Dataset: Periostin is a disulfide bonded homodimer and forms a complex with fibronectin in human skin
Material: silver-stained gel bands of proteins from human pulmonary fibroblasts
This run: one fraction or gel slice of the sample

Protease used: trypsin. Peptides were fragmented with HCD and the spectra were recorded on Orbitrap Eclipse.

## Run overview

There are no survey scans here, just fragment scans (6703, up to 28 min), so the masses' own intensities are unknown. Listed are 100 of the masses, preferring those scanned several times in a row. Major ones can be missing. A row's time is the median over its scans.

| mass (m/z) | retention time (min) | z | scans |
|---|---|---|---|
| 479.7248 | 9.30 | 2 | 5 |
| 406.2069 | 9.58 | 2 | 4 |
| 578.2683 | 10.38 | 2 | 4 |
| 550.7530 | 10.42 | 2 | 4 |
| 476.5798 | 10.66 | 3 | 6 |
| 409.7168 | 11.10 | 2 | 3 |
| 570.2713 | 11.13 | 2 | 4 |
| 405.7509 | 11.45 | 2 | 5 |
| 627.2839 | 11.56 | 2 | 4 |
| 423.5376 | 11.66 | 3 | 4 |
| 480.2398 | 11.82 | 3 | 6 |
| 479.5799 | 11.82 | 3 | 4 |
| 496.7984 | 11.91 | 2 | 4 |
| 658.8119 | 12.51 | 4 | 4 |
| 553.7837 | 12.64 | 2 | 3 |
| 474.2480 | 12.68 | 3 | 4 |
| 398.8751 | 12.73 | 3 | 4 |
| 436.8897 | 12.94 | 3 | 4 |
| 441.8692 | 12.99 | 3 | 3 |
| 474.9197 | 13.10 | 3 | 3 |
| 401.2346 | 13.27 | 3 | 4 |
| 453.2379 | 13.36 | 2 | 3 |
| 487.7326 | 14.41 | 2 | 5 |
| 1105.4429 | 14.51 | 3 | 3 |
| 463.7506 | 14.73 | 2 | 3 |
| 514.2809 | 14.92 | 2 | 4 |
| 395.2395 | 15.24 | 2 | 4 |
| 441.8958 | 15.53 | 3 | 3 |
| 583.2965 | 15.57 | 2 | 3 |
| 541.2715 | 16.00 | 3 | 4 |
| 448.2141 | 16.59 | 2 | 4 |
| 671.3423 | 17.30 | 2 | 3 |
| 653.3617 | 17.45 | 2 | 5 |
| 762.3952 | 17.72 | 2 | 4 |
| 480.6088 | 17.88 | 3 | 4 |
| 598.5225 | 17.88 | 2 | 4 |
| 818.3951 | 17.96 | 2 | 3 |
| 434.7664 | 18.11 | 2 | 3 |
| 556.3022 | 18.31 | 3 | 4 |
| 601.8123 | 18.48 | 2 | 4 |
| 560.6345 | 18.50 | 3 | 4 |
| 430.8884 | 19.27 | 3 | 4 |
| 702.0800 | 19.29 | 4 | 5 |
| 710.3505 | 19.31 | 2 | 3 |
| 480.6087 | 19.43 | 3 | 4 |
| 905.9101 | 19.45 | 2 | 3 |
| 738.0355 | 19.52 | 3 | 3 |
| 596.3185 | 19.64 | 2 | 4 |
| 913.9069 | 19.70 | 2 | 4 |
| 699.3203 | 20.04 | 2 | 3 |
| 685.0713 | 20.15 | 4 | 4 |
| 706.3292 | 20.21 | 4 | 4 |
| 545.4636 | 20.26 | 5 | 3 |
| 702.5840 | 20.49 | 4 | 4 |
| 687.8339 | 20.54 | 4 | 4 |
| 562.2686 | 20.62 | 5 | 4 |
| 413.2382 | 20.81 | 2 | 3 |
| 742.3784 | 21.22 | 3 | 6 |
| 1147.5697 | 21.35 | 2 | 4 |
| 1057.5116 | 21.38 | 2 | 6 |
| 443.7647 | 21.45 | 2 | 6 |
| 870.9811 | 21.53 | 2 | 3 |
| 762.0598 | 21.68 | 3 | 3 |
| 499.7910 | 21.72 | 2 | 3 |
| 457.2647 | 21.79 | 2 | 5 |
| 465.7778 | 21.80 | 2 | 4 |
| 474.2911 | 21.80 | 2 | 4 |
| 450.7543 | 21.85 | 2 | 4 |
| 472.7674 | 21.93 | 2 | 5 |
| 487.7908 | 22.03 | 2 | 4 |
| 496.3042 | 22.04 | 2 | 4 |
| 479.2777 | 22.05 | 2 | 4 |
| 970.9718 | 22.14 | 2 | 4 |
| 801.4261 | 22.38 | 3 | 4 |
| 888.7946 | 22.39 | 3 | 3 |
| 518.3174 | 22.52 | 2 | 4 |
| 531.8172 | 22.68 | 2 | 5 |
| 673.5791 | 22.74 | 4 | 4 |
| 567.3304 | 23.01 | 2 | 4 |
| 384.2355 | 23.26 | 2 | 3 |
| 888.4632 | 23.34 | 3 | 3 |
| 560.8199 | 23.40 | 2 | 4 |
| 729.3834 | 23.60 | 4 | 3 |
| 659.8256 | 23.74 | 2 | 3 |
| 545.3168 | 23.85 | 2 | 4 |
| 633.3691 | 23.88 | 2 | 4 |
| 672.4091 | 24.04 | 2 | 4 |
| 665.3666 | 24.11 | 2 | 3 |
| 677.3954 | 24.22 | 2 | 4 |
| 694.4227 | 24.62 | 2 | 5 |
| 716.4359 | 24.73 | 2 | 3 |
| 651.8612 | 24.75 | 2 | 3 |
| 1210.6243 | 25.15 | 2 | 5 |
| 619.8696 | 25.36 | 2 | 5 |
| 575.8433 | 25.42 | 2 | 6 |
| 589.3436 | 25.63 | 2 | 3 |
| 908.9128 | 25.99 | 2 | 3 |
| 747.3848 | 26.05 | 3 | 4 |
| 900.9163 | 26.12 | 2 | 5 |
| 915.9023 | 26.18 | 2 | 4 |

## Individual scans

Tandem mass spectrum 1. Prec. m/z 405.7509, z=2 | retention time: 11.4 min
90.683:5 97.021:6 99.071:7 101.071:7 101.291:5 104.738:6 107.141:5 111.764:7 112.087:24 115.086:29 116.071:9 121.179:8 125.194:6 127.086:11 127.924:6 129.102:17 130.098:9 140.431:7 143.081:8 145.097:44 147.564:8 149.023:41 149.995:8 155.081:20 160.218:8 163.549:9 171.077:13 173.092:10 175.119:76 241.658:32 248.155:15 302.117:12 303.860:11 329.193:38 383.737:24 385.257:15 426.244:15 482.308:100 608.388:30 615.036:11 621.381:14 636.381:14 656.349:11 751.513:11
Peptide call: TARPPLR
Match confidence: likely, 70%
Runners-up: none
Peaks accounted for: 112.087 -> immonium R-NH3, 145.097 -> a2, 155.081 -> b2-H2O, 173.092 -> b2, 175.119 -> y1, 241.658 -> y4(2+), 329.193 -> b3, 385.257 -> y3, 426.244 -> b4, 482.308 -> y4, 608.388 -> a6, 621.381 -> y5-NH3, 636.381 -> b6

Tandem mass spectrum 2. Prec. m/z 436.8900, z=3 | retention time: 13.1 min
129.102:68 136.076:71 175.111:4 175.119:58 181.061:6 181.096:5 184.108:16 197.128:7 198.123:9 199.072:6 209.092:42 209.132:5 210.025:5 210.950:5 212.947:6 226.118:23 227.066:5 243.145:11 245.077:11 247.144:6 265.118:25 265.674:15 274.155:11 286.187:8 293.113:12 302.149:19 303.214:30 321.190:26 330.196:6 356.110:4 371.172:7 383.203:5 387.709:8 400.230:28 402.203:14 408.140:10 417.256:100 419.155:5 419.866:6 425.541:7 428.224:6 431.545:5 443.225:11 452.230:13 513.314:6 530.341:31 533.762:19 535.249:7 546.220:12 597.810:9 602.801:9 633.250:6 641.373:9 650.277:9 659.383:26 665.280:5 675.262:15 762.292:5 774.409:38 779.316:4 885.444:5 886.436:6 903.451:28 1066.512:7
Peptide call: NKYEDEINKR
Match confidence: confident, 99%
Runners-up: none
Source protein: Keratin, type II cytoskeletal 1 (KRT1, P04264) (or a close relative), a common contaminant
Peaks accounted for: 136.076 -> immonium Y, 175.119 -> y1, 209.132 -> y3(2+), 226.118 -> b2-NH3, 227.066 -> int. ED-H2O, 243.145 -> b2, 245.077 -> int. ED, 265.118 -> int. YE-CO, 265.674 -> y4(2+), 286.187 -> y2-NH3, 293.113 -> int. YE, 303.214 -> y2, 321.190 -> y5-H2O(2+), 330.196 -> y5(2+), 387.709 -> y6(2+), 400.230 -> y3-NH3, 408.140 -> int. YED, 417.256 -> y3, 443.225 -> y7-H2O(2+), 452.230 -> y7(2+), 513.314 -> y4-NH3, 530.341 -> y4, 533.762 -> y8(2+), 535.249 -> b4, 597.810 -> y9(2+), 633.250 -> b5-NH3, 641.373 -> y5-H2O, 650.277 -> b5, 659.383 -> y5, 762.292 -> b6-NH3, 774.409 -> y6, 779.316 -> b6, 885.444 -> y7-H2O, 903.451 -> y7, 1066.512 -> y8

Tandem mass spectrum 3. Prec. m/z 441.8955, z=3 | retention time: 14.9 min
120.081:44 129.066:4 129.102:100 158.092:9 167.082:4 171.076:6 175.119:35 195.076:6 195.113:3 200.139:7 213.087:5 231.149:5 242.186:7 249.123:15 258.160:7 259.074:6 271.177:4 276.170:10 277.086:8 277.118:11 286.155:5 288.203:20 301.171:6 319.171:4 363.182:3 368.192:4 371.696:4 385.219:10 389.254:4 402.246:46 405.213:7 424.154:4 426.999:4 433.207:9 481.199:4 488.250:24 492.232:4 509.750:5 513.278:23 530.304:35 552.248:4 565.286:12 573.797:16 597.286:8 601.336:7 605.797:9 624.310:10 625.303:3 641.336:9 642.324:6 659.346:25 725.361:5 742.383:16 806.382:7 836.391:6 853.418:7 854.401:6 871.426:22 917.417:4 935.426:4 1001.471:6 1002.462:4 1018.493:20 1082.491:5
Peptide call: IKFEM(ox)EQNLR
Match confidence: confident, 99%
Runners-up: none
Source protein: Keratin, type I cytoskeletal 9 (KRT9, P35527) (or a close relative), a common contaminant
Peaks accounted for: 120.081 -> immonium F, 158.092 -> y1-NH3, 175.119 -> y1, 242.186 -> b2, 249.123 -> int. FE-CO, 259.074 -> int. EM(ox)-H2O, 271.177 -> y2-NH3, 276.170 -> int. KF, 277.086 -> int. EM(ox), 277.118 -> int. FE, 288.203 -> y2, 385.219 -> y3-NH3, 389.254 -> b3, 402.246 -> y3, 405.213 -> int. KFE, 424.154 -> int. FEM(ox), 513.278 -> y4-NH3, 530.304 -> y4, 552.248 -> int. KFEM(ox), 573.797 -> y9-CH4SO(2+), 597.286 -> y9-NH3(2+), 601.336 -> b5-CH4SO, 605.797 -> y9(2+), 641.336 -> y5-H2O, 642.324 -> y5-NH3, 659.346 -> y5, 742.383 -> y6-CH4SO, 806.382 -> y6, 871.426 -> y7-CH4SO, 917.417 -> y7-H2O, 935.426 -> y7, 1018.493 -> y8-CH4SO, 1082.491 -> y8

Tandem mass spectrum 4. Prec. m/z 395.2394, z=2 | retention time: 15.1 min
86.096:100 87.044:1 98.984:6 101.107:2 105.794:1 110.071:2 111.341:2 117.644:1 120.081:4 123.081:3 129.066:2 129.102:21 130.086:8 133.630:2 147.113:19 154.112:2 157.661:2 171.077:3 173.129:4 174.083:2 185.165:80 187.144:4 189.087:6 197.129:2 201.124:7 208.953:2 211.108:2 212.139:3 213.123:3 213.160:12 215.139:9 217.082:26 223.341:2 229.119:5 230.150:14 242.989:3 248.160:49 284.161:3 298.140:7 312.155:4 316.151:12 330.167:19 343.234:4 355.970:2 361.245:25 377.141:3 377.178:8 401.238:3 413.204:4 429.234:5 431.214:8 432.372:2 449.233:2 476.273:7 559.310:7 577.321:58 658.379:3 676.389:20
Peptide call: LVTDLTK
Match confidence: confident, 99%
Runners-up: none
Source protein: Albumin (ALB, P02768)
Peaks accounted for: 86.096 -> immonium L/I, 101.107 -> immonium K, 129.102 -> y1-H2O, 130.086 -> y1-NH3, 147.113 -> y1, 173.129 -> int. VT-CO, 185.165 -> a2, 187.144 -> int. LT-CO, 189.087 -> int. TD-CO, 197.129 -> int. LT-H2O, 201.124 -> int. VT, 213.160 -> b2, 215.139 -> int. LT, 217.082 -> int. TD, 229.119 -> int. DL, 230.150 -> y2-H2O, 248.160 -> y2, 298.140 -> int. VTD-H2O, 312.155 -> int. TDL-H2O, 316.151 -> int. VTD, 330.167 -> int. TDL, 343.234 -> y3-H2O, 361.245 -> y3, 401.238 -> a4, 429.234 -> b4, 431.214 -> int. TDLT, 476.273 -> y4, 559.310 -> y5-H2O, 577.321 -> y5, 658.379 -> y6-H2O, 676.389 -> y6

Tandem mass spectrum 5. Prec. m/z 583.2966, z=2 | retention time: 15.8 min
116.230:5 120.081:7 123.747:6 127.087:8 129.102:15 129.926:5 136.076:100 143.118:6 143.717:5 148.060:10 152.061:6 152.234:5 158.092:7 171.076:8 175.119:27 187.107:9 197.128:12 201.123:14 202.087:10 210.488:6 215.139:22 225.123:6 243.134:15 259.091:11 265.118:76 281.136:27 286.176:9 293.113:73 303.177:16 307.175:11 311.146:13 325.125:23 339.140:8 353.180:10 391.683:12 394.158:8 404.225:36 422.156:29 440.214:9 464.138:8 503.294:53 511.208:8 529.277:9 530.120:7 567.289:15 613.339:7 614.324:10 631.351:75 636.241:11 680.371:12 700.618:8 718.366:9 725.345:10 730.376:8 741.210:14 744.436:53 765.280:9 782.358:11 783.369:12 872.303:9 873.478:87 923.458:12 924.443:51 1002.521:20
Peptide call: YEELQVTAGR
Match confidence: confident, 99%
Runners-up: none
Source protein: Keratin, type II cytoskeletal 6A (KRT6A, P02538) (or a close relative), a common contaminant
Peaks accounted for: 136.076 -> immonium Y, 158.092 -> y1-NH3, 175.119 -> y1, 201.123 -> int. VT, 215.139 -> int. EL-CO, 225.123 -> int. EL-H2O, 243.134 -> int. EL, 259.091 -> int. EE, 265.118 -> a2, 293.113 -> b2, 303.177 -> y3, 307.175 -> y6-H2O(2+), 394.158 -> a3, 404.225 -> y4, 422.156 -> b3, 503.294 -> y5, 613.339 -> y6-H2O, 614.324 -> y6-NH3, 631.351 -> y6, 744.436 -> y7, 873.478 -> y8, 1002.521 -> y9

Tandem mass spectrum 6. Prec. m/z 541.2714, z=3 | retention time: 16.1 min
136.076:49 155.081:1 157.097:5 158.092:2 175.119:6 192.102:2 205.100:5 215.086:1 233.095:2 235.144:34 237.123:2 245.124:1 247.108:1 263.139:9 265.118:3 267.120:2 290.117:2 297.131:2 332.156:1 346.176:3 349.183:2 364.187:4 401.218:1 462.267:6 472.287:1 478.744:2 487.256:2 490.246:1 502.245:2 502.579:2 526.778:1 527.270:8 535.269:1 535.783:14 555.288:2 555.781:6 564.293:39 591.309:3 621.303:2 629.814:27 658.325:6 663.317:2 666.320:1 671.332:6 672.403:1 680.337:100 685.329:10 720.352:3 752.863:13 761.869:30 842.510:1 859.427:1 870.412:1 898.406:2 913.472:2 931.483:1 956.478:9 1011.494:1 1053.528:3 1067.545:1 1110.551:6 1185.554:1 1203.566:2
Peptide call: VYTMGPPREELSSR
Match confidence: confident, 99%
Runners-up: none
Peaks accounted for: 136.076 -> immonium Y, 155.081 -> int. GP, 158.092 -> y1-NH3, 175.119 -> y1, 205.100 -> int. TM-CO, 215.086 -> int. TM-H2O, 233.095 -> int. TM, 235.144 -> a2, 237.123 -> int. YT-CO, 247.108 -> int. YT-H2O, 263.139 -> b2, 265.118 -> int. YT, 290.117 -> int. TMG, 332.156 -> y3-NH3, 346.176 -> b3-H2O, 349.183 -> y3, 364.187 -> b3, 462.267 -> y4, 478.744 -> y8-NH3(2+), 487.256 -> y8(2+), 526.778 -> y9-H2O(2+), 527.270 -> y9-NH3(2+), 535.269 -> parent-H2O(3+), 535.783 -> y9(2+), 555.288 -> y10-H2O(2+), 555.781 -> y10-NH3(2+), 564.293 -> y10(2+), 591.309 -> y5, 621.303 -> y11-NH3(2+), 629.814 -> y11(2+), 671.332 -> y12-H2O(2+), 680.337 -> y12(2+), 720.352 -> y6, 752.863 -> y13-H2O(2+), 761.869 -> y13(2+), 859.427 -> y7-NH3, 956.478 -> y8-NH3, 1053.528 -> y9-NH3, 1110.551 -> y10-NH3

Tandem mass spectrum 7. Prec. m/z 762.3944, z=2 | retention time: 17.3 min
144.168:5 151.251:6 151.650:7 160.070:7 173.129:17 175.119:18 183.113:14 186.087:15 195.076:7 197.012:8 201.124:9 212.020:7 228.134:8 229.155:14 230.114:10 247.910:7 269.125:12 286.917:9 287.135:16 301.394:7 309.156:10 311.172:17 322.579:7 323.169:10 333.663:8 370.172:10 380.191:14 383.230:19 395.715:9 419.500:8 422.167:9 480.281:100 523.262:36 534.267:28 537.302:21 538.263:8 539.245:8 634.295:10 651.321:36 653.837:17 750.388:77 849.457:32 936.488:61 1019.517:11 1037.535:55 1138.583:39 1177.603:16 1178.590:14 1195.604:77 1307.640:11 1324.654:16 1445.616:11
Peptide call: VTQGTTSVVQSFNR
Match confidence: confident, 99%
Runners-up: none
Peaks accounted for: 173.129 -> a2, 175.119 -> y1, 183.113 -> b2-H2O, 186.087 -> int. QG, 201.124 -> b2, 228.134 -> int. VQ, 230.114 -> int. TQ, 269.125 -> int. TQG-H2O, 287.135 -> int. TQG, 311.172 -> b3-H2O, 523.262 -> y4, 634.295 -> y5-NH3, 651.321 -> y5, 750.388 -> y6, 849.457 -> y7, 936.488 -> y8, 1019.517 -> y9-H2O, 1037.535 -> y9, 1138.583 -> y10, 1177.603 -> y11-H2O, 1195.604 -> y11

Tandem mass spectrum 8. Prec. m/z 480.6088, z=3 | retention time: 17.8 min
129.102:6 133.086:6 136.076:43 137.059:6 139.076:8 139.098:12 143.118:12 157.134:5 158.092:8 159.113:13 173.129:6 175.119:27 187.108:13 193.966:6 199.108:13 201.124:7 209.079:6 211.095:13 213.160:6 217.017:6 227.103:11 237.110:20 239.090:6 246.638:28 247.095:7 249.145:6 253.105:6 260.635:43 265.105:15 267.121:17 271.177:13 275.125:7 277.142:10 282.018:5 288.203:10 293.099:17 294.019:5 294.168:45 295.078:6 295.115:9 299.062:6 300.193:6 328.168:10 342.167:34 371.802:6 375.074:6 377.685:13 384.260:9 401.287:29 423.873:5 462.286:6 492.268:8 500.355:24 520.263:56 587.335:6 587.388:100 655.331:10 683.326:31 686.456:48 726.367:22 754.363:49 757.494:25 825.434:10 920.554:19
Peptide call: RHPEYAVSVLLR
Match confidence: confident, 99%
Runners-up: none
Source protein: Albumin (ALB, P02769, Bos taurus), a common contaminant
Peaks accounted for: 136.076 -> immonium Y, 139.076 -> b2-NH3(2+), 158.092 -> y1-NH3, 175.119 -> y1, 187.108 -> b3-H2O(2+), 199.108 -> int. PE-CO, 213.160 -> int. VL, 227.103 -> int. PE, 260.635 -> b4(2+), 271.177 -> y2-NH3, 277.142 -> b2-NH3, 288.203 -> y2, 294.168 -> b2, 300.193 -> int. SVL, 342.167 -> b5(2+), 377.685 -> b6(2+), 384.260 -> y3-NH3, 401.287 -> y3, 492.268 -> a4, 500.355 -> y4, 520.263 -> b4, 587.388 -> y5, 655.331 -> a5, 683.326 -> b5, 686.456 -> y6, 726.367 -> a6, 754.363 -> b6, 757.494 -> y7, 920.554 -> y8

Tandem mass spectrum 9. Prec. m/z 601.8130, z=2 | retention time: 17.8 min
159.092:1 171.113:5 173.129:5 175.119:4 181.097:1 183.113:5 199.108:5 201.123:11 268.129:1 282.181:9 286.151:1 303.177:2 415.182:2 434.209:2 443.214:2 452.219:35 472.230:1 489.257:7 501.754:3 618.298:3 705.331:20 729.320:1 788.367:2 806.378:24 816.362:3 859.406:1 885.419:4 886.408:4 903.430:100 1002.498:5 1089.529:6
Peptide call: LSVPTSEWQR
Match confidence: confident, 99%
Runners-up: none
Peaks accounted for: 159.092 -> immonium W, 171.113 -> int. PT-CO, 173.129 -> a2, 175.119 -> y1, 181.097 -> int. PT-H2O, 183.113 -> b2-H2O, 199.108 -> int. PT, 201.123 -> b2, 282.181 -> b3-H2O, 286.151 -> y2-NH3, 303.177 -> y2, 415.182 -> int. PTSE, 443.214 -> y7-H2O(2+), 452.219 -> y7(2+), 472.230 -> y3-NH3, 489.257 -> y3, 501.754 -> y8(2+), 618.298 -> y4, 705.331 -> y5, 729.320 -> int. PTSEWQ, 788.367 -> y6-H2O, 806.378 -> y6, 885.419 -> y7-H2O, 886.408 -> y7-NH3, 903.430 -> y7, 1002.498 -> y8, 1089.529 -> y9

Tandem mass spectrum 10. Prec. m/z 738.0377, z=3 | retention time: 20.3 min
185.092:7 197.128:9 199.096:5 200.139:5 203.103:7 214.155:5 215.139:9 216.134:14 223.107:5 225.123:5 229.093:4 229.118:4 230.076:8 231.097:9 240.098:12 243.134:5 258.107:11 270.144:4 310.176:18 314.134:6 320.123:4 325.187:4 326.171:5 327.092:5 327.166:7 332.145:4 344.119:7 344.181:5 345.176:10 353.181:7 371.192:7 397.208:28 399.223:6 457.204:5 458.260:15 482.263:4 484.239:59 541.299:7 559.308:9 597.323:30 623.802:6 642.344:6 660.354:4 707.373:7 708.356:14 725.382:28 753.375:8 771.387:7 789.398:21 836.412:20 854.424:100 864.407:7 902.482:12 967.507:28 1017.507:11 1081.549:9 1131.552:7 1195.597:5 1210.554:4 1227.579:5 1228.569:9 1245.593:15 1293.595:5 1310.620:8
Peptide call: SKELTTEIDNNIEQISSYK
Match confidence: confident, 99%
Runners-up: none
Source protein: Keratin, type I cytoskeletal 10 (KRT10, P13645) (or a close relative), a common contaminant
Peaks accounted for: 185.092 -> int. TT-H2O, 197.128 -> int. LT-H2O, 203.103 -> int. TT, 215.139 -> int. LT, 216.134 -> b2, 225.123 -> int. EL-H2O, 229.093 -> int. NN, 229.118 -> int. ID, 230.076 -> int. DN, 231.097 -> int. TE, 240.098 -> int. EQ-H2O, 243.134 -> int. EL, 258.107 -> int. EQ, 310.176 -> y2, 314.134 -> int. TTE-H2O, 326.171 -> int. ELT-H2O, 327.166 -> b3-H2O, 332.145 -> int. TTE, 344.119 -> int. DNN, 344.181 -> int. ELT, 345.176 -> b3, 353.181 -> int. IEQ-H2O, 371.192 -> int. IEQ, 397.208 -> y3, 457.204 -> int. IDNN, 458.260 -> b4, 484.239 -> y4, 541.299 -> b5-H2O, 559.308 -> b5, 597.323 -> y5, 642.344 -> b6-H2O, 660.354 -> b6, 707.373 -> y6-H2O, 708.356 -> y6-NH3, 725.382 -> y6, 771.387 -> b7-H2O, 789.398 -> b7, 836.412 -> y7-H2O, 854.424 -> y7, 902.482 -> b8, 967.507 -> y8, 1017.507 -> b9, 1081.549 -> y9, 1131.552 -> b10, 1195.597 -> y10, 1227.579 -> b11-H2O, 1228.569 -> b11-NH3, 1245.593 -> b11, 1293.595 -> y11-NH3, 1310.620 -> y11

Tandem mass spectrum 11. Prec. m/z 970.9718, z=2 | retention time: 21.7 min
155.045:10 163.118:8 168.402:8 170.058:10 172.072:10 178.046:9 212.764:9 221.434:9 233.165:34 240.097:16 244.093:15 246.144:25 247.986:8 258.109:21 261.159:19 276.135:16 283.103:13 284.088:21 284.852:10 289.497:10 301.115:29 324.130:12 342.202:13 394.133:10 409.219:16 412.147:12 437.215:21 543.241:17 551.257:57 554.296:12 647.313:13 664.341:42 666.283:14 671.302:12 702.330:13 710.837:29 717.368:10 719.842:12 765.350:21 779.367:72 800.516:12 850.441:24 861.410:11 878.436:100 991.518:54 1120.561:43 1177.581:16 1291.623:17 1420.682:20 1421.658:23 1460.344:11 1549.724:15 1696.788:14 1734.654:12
Peptide call: LGEHNIDVLEGNEQFIN
Match confidence: confident, 99%
Runners-up: none
Source protein: Trypsin (P00761, Sus scrofa), a common contaminant
Peaks accounted for: 172.072 -> int. GN, 233.165 -> int. FI-CO, 240.097 -> int. EQ-H2O, 244.093 -> int. NE, 246.144 -> y2, 258.109 -> int. EQ, 261.159 -> int. FI, 276.135 -> int. QF, 283.103 -> int. EGN-H2O, 301.115 -> int. EGN, 324.130 -> int. GEH, 342.202 -> int. VLE, 409.219 -> a4, 437.215 -> b4, 551.257 -> b5, 647.313 -> b6-NH3, 664.341 -> b6, 702.330 -> b13-NH3(2+), 710.837 -> b13(2+), 779.367 -> b7, 850.441 -> a8, 861.410 -> b8-NH3, 878.436 -> b8, 991.518 -> b9, 1120.561 -> b10, 1177.581 -> b11, 1291.623 -> b12

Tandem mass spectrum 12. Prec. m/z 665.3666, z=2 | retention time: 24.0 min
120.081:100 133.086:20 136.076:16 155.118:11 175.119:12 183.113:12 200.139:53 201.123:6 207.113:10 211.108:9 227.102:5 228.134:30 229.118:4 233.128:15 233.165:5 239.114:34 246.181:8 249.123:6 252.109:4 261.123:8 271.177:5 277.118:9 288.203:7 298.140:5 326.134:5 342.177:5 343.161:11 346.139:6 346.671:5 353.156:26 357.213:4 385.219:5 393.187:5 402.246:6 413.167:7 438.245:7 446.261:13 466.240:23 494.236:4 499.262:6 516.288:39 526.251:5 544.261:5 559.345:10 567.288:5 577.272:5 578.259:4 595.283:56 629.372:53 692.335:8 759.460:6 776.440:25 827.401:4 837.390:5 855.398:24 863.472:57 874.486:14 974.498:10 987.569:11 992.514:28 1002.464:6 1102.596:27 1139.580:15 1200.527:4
Peptide call: NLDLDSIIAEVK
Match confidence: confident, 99%
Runners-up: none
Source protein: Keratin, type II cytoskeletal 2 epidermal (KRT2, P35908) (or a close relative), a common contaminant
Peaks accounted for: 200.139 -> a2, 211.108 -> b2-NH3, 228.134 -> b2, 246.181 -> y2, 326.134 -> b3-NH3, 343.161 -> b3, 357.213 -> y3-H2O, 446.261 -> y4, 559.345 -> y5, 759.460 -> y7, 874.486 -> y8, 987.569 -> y9, 1102.596 -> y10

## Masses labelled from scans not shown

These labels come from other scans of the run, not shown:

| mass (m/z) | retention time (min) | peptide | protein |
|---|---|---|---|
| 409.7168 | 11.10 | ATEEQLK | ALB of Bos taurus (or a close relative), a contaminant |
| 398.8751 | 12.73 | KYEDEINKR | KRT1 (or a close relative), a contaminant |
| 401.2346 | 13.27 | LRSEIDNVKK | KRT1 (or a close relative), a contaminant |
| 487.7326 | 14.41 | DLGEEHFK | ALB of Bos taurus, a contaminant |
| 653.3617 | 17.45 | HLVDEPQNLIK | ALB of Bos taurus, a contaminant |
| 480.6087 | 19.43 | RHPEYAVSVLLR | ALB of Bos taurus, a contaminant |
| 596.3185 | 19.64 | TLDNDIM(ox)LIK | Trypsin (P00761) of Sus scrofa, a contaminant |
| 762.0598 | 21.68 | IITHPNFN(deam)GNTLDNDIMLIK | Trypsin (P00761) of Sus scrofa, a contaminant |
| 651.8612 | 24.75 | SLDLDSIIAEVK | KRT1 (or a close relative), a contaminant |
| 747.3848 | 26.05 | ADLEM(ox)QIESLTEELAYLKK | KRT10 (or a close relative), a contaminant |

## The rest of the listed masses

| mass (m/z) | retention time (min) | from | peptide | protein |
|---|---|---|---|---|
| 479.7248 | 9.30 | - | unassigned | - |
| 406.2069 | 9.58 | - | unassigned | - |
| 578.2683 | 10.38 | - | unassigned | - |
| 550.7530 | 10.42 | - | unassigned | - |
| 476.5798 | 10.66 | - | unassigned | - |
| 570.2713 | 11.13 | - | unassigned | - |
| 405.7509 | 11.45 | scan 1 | TARPPLR (uncertain) | - |
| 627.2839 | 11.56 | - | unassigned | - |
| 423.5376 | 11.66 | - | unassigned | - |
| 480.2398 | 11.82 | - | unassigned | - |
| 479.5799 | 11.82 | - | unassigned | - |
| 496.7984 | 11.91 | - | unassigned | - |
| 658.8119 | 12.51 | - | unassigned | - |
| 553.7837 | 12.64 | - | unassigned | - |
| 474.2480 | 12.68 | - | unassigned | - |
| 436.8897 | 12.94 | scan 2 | NKYEDEINKR | KRT1 (or a close relative), a contaminant |
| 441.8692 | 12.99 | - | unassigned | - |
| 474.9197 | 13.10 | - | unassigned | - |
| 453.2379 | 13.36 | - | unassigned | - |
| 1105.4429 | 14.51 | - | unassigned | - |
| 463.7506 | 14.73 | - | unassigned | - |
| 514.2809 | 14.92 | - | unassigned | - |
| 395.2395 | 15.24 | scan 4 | LVTDLTK | ALB |
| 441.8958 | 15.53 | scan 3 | IKFEM(ox)EQNLR | KRT9 (or a close relative), a contaminant |
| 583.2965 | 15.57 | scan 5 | YEELQVTAGR | KRT6A (or a close relative), a contaminant |
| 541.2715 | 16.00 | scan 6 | VYTMGPPREELSSR | - |
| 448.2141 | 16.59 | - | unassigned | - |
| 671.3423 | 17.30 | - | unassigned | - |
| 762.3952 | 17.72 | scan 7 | VTQGTTSVVQSFNR | - |
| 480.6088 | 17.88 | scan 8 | RHPEYAVSVLLR | ALB of Bos taurus, a contaminant |
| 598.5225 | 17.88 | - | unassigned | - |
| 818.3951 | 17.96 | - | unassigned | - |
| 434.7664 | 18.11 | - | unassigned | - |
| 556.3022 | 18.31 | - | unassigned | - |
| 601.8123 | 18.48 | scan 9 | LSVPTSEWQR | - |
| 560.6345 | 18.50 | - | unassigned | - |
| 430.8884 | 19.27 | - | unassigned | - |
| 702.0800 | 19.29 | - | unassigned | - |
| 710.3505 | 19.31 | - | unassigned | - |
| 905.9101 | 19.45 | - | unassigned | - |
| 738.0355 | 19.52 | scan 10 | SKELTTEIDNNIEQISSYK | KRT10 (or a close relative), a contaminant |
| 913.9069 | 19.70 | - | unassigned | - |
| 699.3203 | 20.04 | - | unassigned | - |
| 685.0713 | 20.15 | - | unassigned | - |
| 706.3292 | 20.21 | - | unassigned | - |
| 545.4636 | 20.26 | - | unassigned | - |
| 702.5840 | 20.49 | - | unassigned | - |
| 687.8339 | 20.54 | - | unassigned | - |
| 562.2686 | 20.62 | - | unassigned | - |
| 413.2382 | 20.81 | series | probably an ethoxylated polymer, in a series with steps of C2H4O | - |
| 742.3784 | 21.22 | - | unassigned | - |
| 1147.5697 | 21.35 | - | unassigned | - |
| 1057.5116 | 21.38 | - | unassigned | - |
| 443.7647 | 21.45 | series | probably an ethoxylated polymer, in a series with steps of C2H4O | - |
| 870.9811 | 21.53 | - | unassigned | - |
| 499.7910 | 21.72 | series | probably an ethoxylated polymer, in a series with steps of C2H4O | - |
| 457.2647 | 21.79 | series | probably an ethoxylated polymer, in a series with steps of C2H4O | - |
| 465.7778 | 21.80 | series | probably an ethoxylated polymer, in a series with steps of C2H4O | - |
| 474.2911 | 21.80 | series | probably an ethoxylated polymer, in a series with steps of C2H4O | - |
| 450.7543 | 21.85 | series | probably an ethoxylated polymer, in a series with steps of C2H4O | - |
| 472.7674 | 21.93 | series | probably an ethoxylated polymer, in a series with steps of C2H4O | - |
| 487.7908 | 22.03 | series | probably an ethoxylated polymer, in a series with steps of C2H4O | - |
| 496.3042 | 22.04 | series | probably an ethoxylated polymer, in a series with steps of C2H4O | - |
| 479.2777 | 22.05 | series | probably an ethoxylated polymer, in a series with steps of C2H4O | - |
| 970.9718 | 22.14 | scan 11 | LGEHNIDVLEGNEQFIN | Trypsin (P00761) of Sus scrofa, a contaminant |
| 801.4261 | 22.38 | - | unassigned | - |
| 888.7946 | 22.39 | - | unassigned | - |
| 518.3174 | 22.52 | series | probably an ethoxylated polymer, in a series with steps of C2H4O | - |
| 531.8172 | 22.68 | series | probably an ethoxylated polymer, in a series with steps of C2H4O | - |
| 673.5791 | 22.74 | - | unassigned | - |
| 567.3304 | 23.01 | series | probably an ethoxylated polymer, in a series with steps of C2H4O | - |
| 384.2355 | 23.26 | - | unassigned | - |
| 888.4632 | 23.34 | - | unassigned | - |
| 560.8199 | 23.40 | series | probably an ethoxylated polymer, in a series with steps of C2H4O | - |
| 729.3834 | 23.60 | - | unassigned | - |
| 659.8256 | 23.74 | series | probably an ethoxylated polymer, in a series with steps of C2H4O | - |
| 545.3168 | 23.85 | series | probably an ethoxylated polymer, in a series with steps of C2H4O | - |
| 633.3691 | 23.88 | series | probably an ethoxylated polymer, in a series with steps of C2H4O | - |
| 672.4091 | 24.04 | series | probably an ethoxylated polymer, in a series with steps of C2H4O | - |
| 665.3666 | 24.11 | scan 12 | NLDLDSIIAEVK | KRT2 (or a close relative), a contaminant |
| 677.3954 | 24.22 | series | probably an ethoxylated polymer, in a series with steps of C2H4O | - |
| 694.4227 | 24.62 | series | probably an ethoxylated polymer, in a series with steps of C2H4O | - |
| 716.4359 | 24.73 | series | probably an ethoxylated polymer, in a series with steps of C2H4O | - |
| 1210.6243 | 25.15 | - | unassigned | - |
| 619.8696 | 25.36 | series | probably an ethoxylated polymer, in a series with steps of C2H4O | - |
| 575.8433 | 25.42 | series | probably an ethoxylated polymer, in a series with steps of C2H4O | - |
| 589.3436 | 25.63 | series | probably an ethoxylated polymer, in a series with steps of C2H4O | - |
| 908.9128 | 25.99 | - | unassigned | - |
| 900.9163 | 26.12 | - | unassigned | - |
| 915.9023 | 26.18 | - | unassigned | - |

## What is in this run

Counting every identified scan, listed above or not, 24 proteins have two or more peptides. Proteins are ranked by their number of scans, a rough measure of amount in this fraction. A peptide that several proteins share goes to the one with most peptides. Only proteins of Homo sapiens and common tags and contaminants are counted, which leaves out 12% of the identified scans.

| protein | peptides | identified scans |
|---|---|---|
| Trypsin (P00761, Sus scrofa), a common contaminant | 18 | 99 |
| Keratin, type II cytoskeletal 1 (KRT1, P04264), a common contaminant | 40 | 85 |
| Keratin, type I cytoskeletal 10 (KRT10, P13645), a common contaminant | 32 | 56 |
| Albumin (ALB, P02769, Bos taurus), a common contaminant | 27 | 52 |
| Keratin, type I cytoskeletal 9 (KRT9, P35527), a common contaminant | 22 | 44 |
| Keratin, type II cytoskeletal 2 epidermal (KRT2, P35908), a common contaminant | 30 | 42 |
| Keratin, type II cytoskeletal 5 (KRT5, P13647), a common contaminant | 14 | 19 |
| Keratin, type I cytoskeletal 14 (KRT14, P02533), a common contaminant | 12 | 14 |
| Albumin (ALB, P02768) | 6 | 11 |
| Immunoglobulin gamma-1 heavy chain (P0DOX5) (or a close relative) | 4 | 10 |
| Collagen alpha-1(I) chain (COL1A1, P02452) | 6 | 9 |
| Collagen alpha-2(I) chain (COL1A2, P08123) | 4 | 4 |
| Beta-lactoglobulin (LGB, P02754, Bos taurus), a common contaminant | 4 | 4 |
| Beta-casein (CSN2, P02666, Bos taurus), a common contaminant | 3 | 4 |
| Keratin, type II cytoskeletal 6A (KRT6A, P02538), a common contaminant | 3 | 3 |
| Immunoglobulin heavy constant gamma 2 (IGHG2, P01859) (or a close relative) | 3 | 3 |
| Alpha-S2-casein (CSN1S2, P02663, Bos taurus), a common contaminant | 3 | 3 |
| Dermcidin (DCD, P81605), a common contaminant | 2 | 3 |
| Desmoplakin (DSP, P15924) | 2 | 2 |
| Calmodulin-like protein 5 (CALML5, Q9NZT1), a common contaminant | 2 | 2 |
| Alpha-2-macroglobulin-like protein 1 (A2ML1, A8K2U0) | 2 | 2 |
| Protein S100-A8 (S100A8, P05109) | 2 | 2 |
| Filaggrin-2 (FLG2, Q5D862), a common contaminant | 2 | 2 |
| Alpha-S1-casein (CSN1S1, P02662, Bos taurus), a common contaminant | 2 | 2 |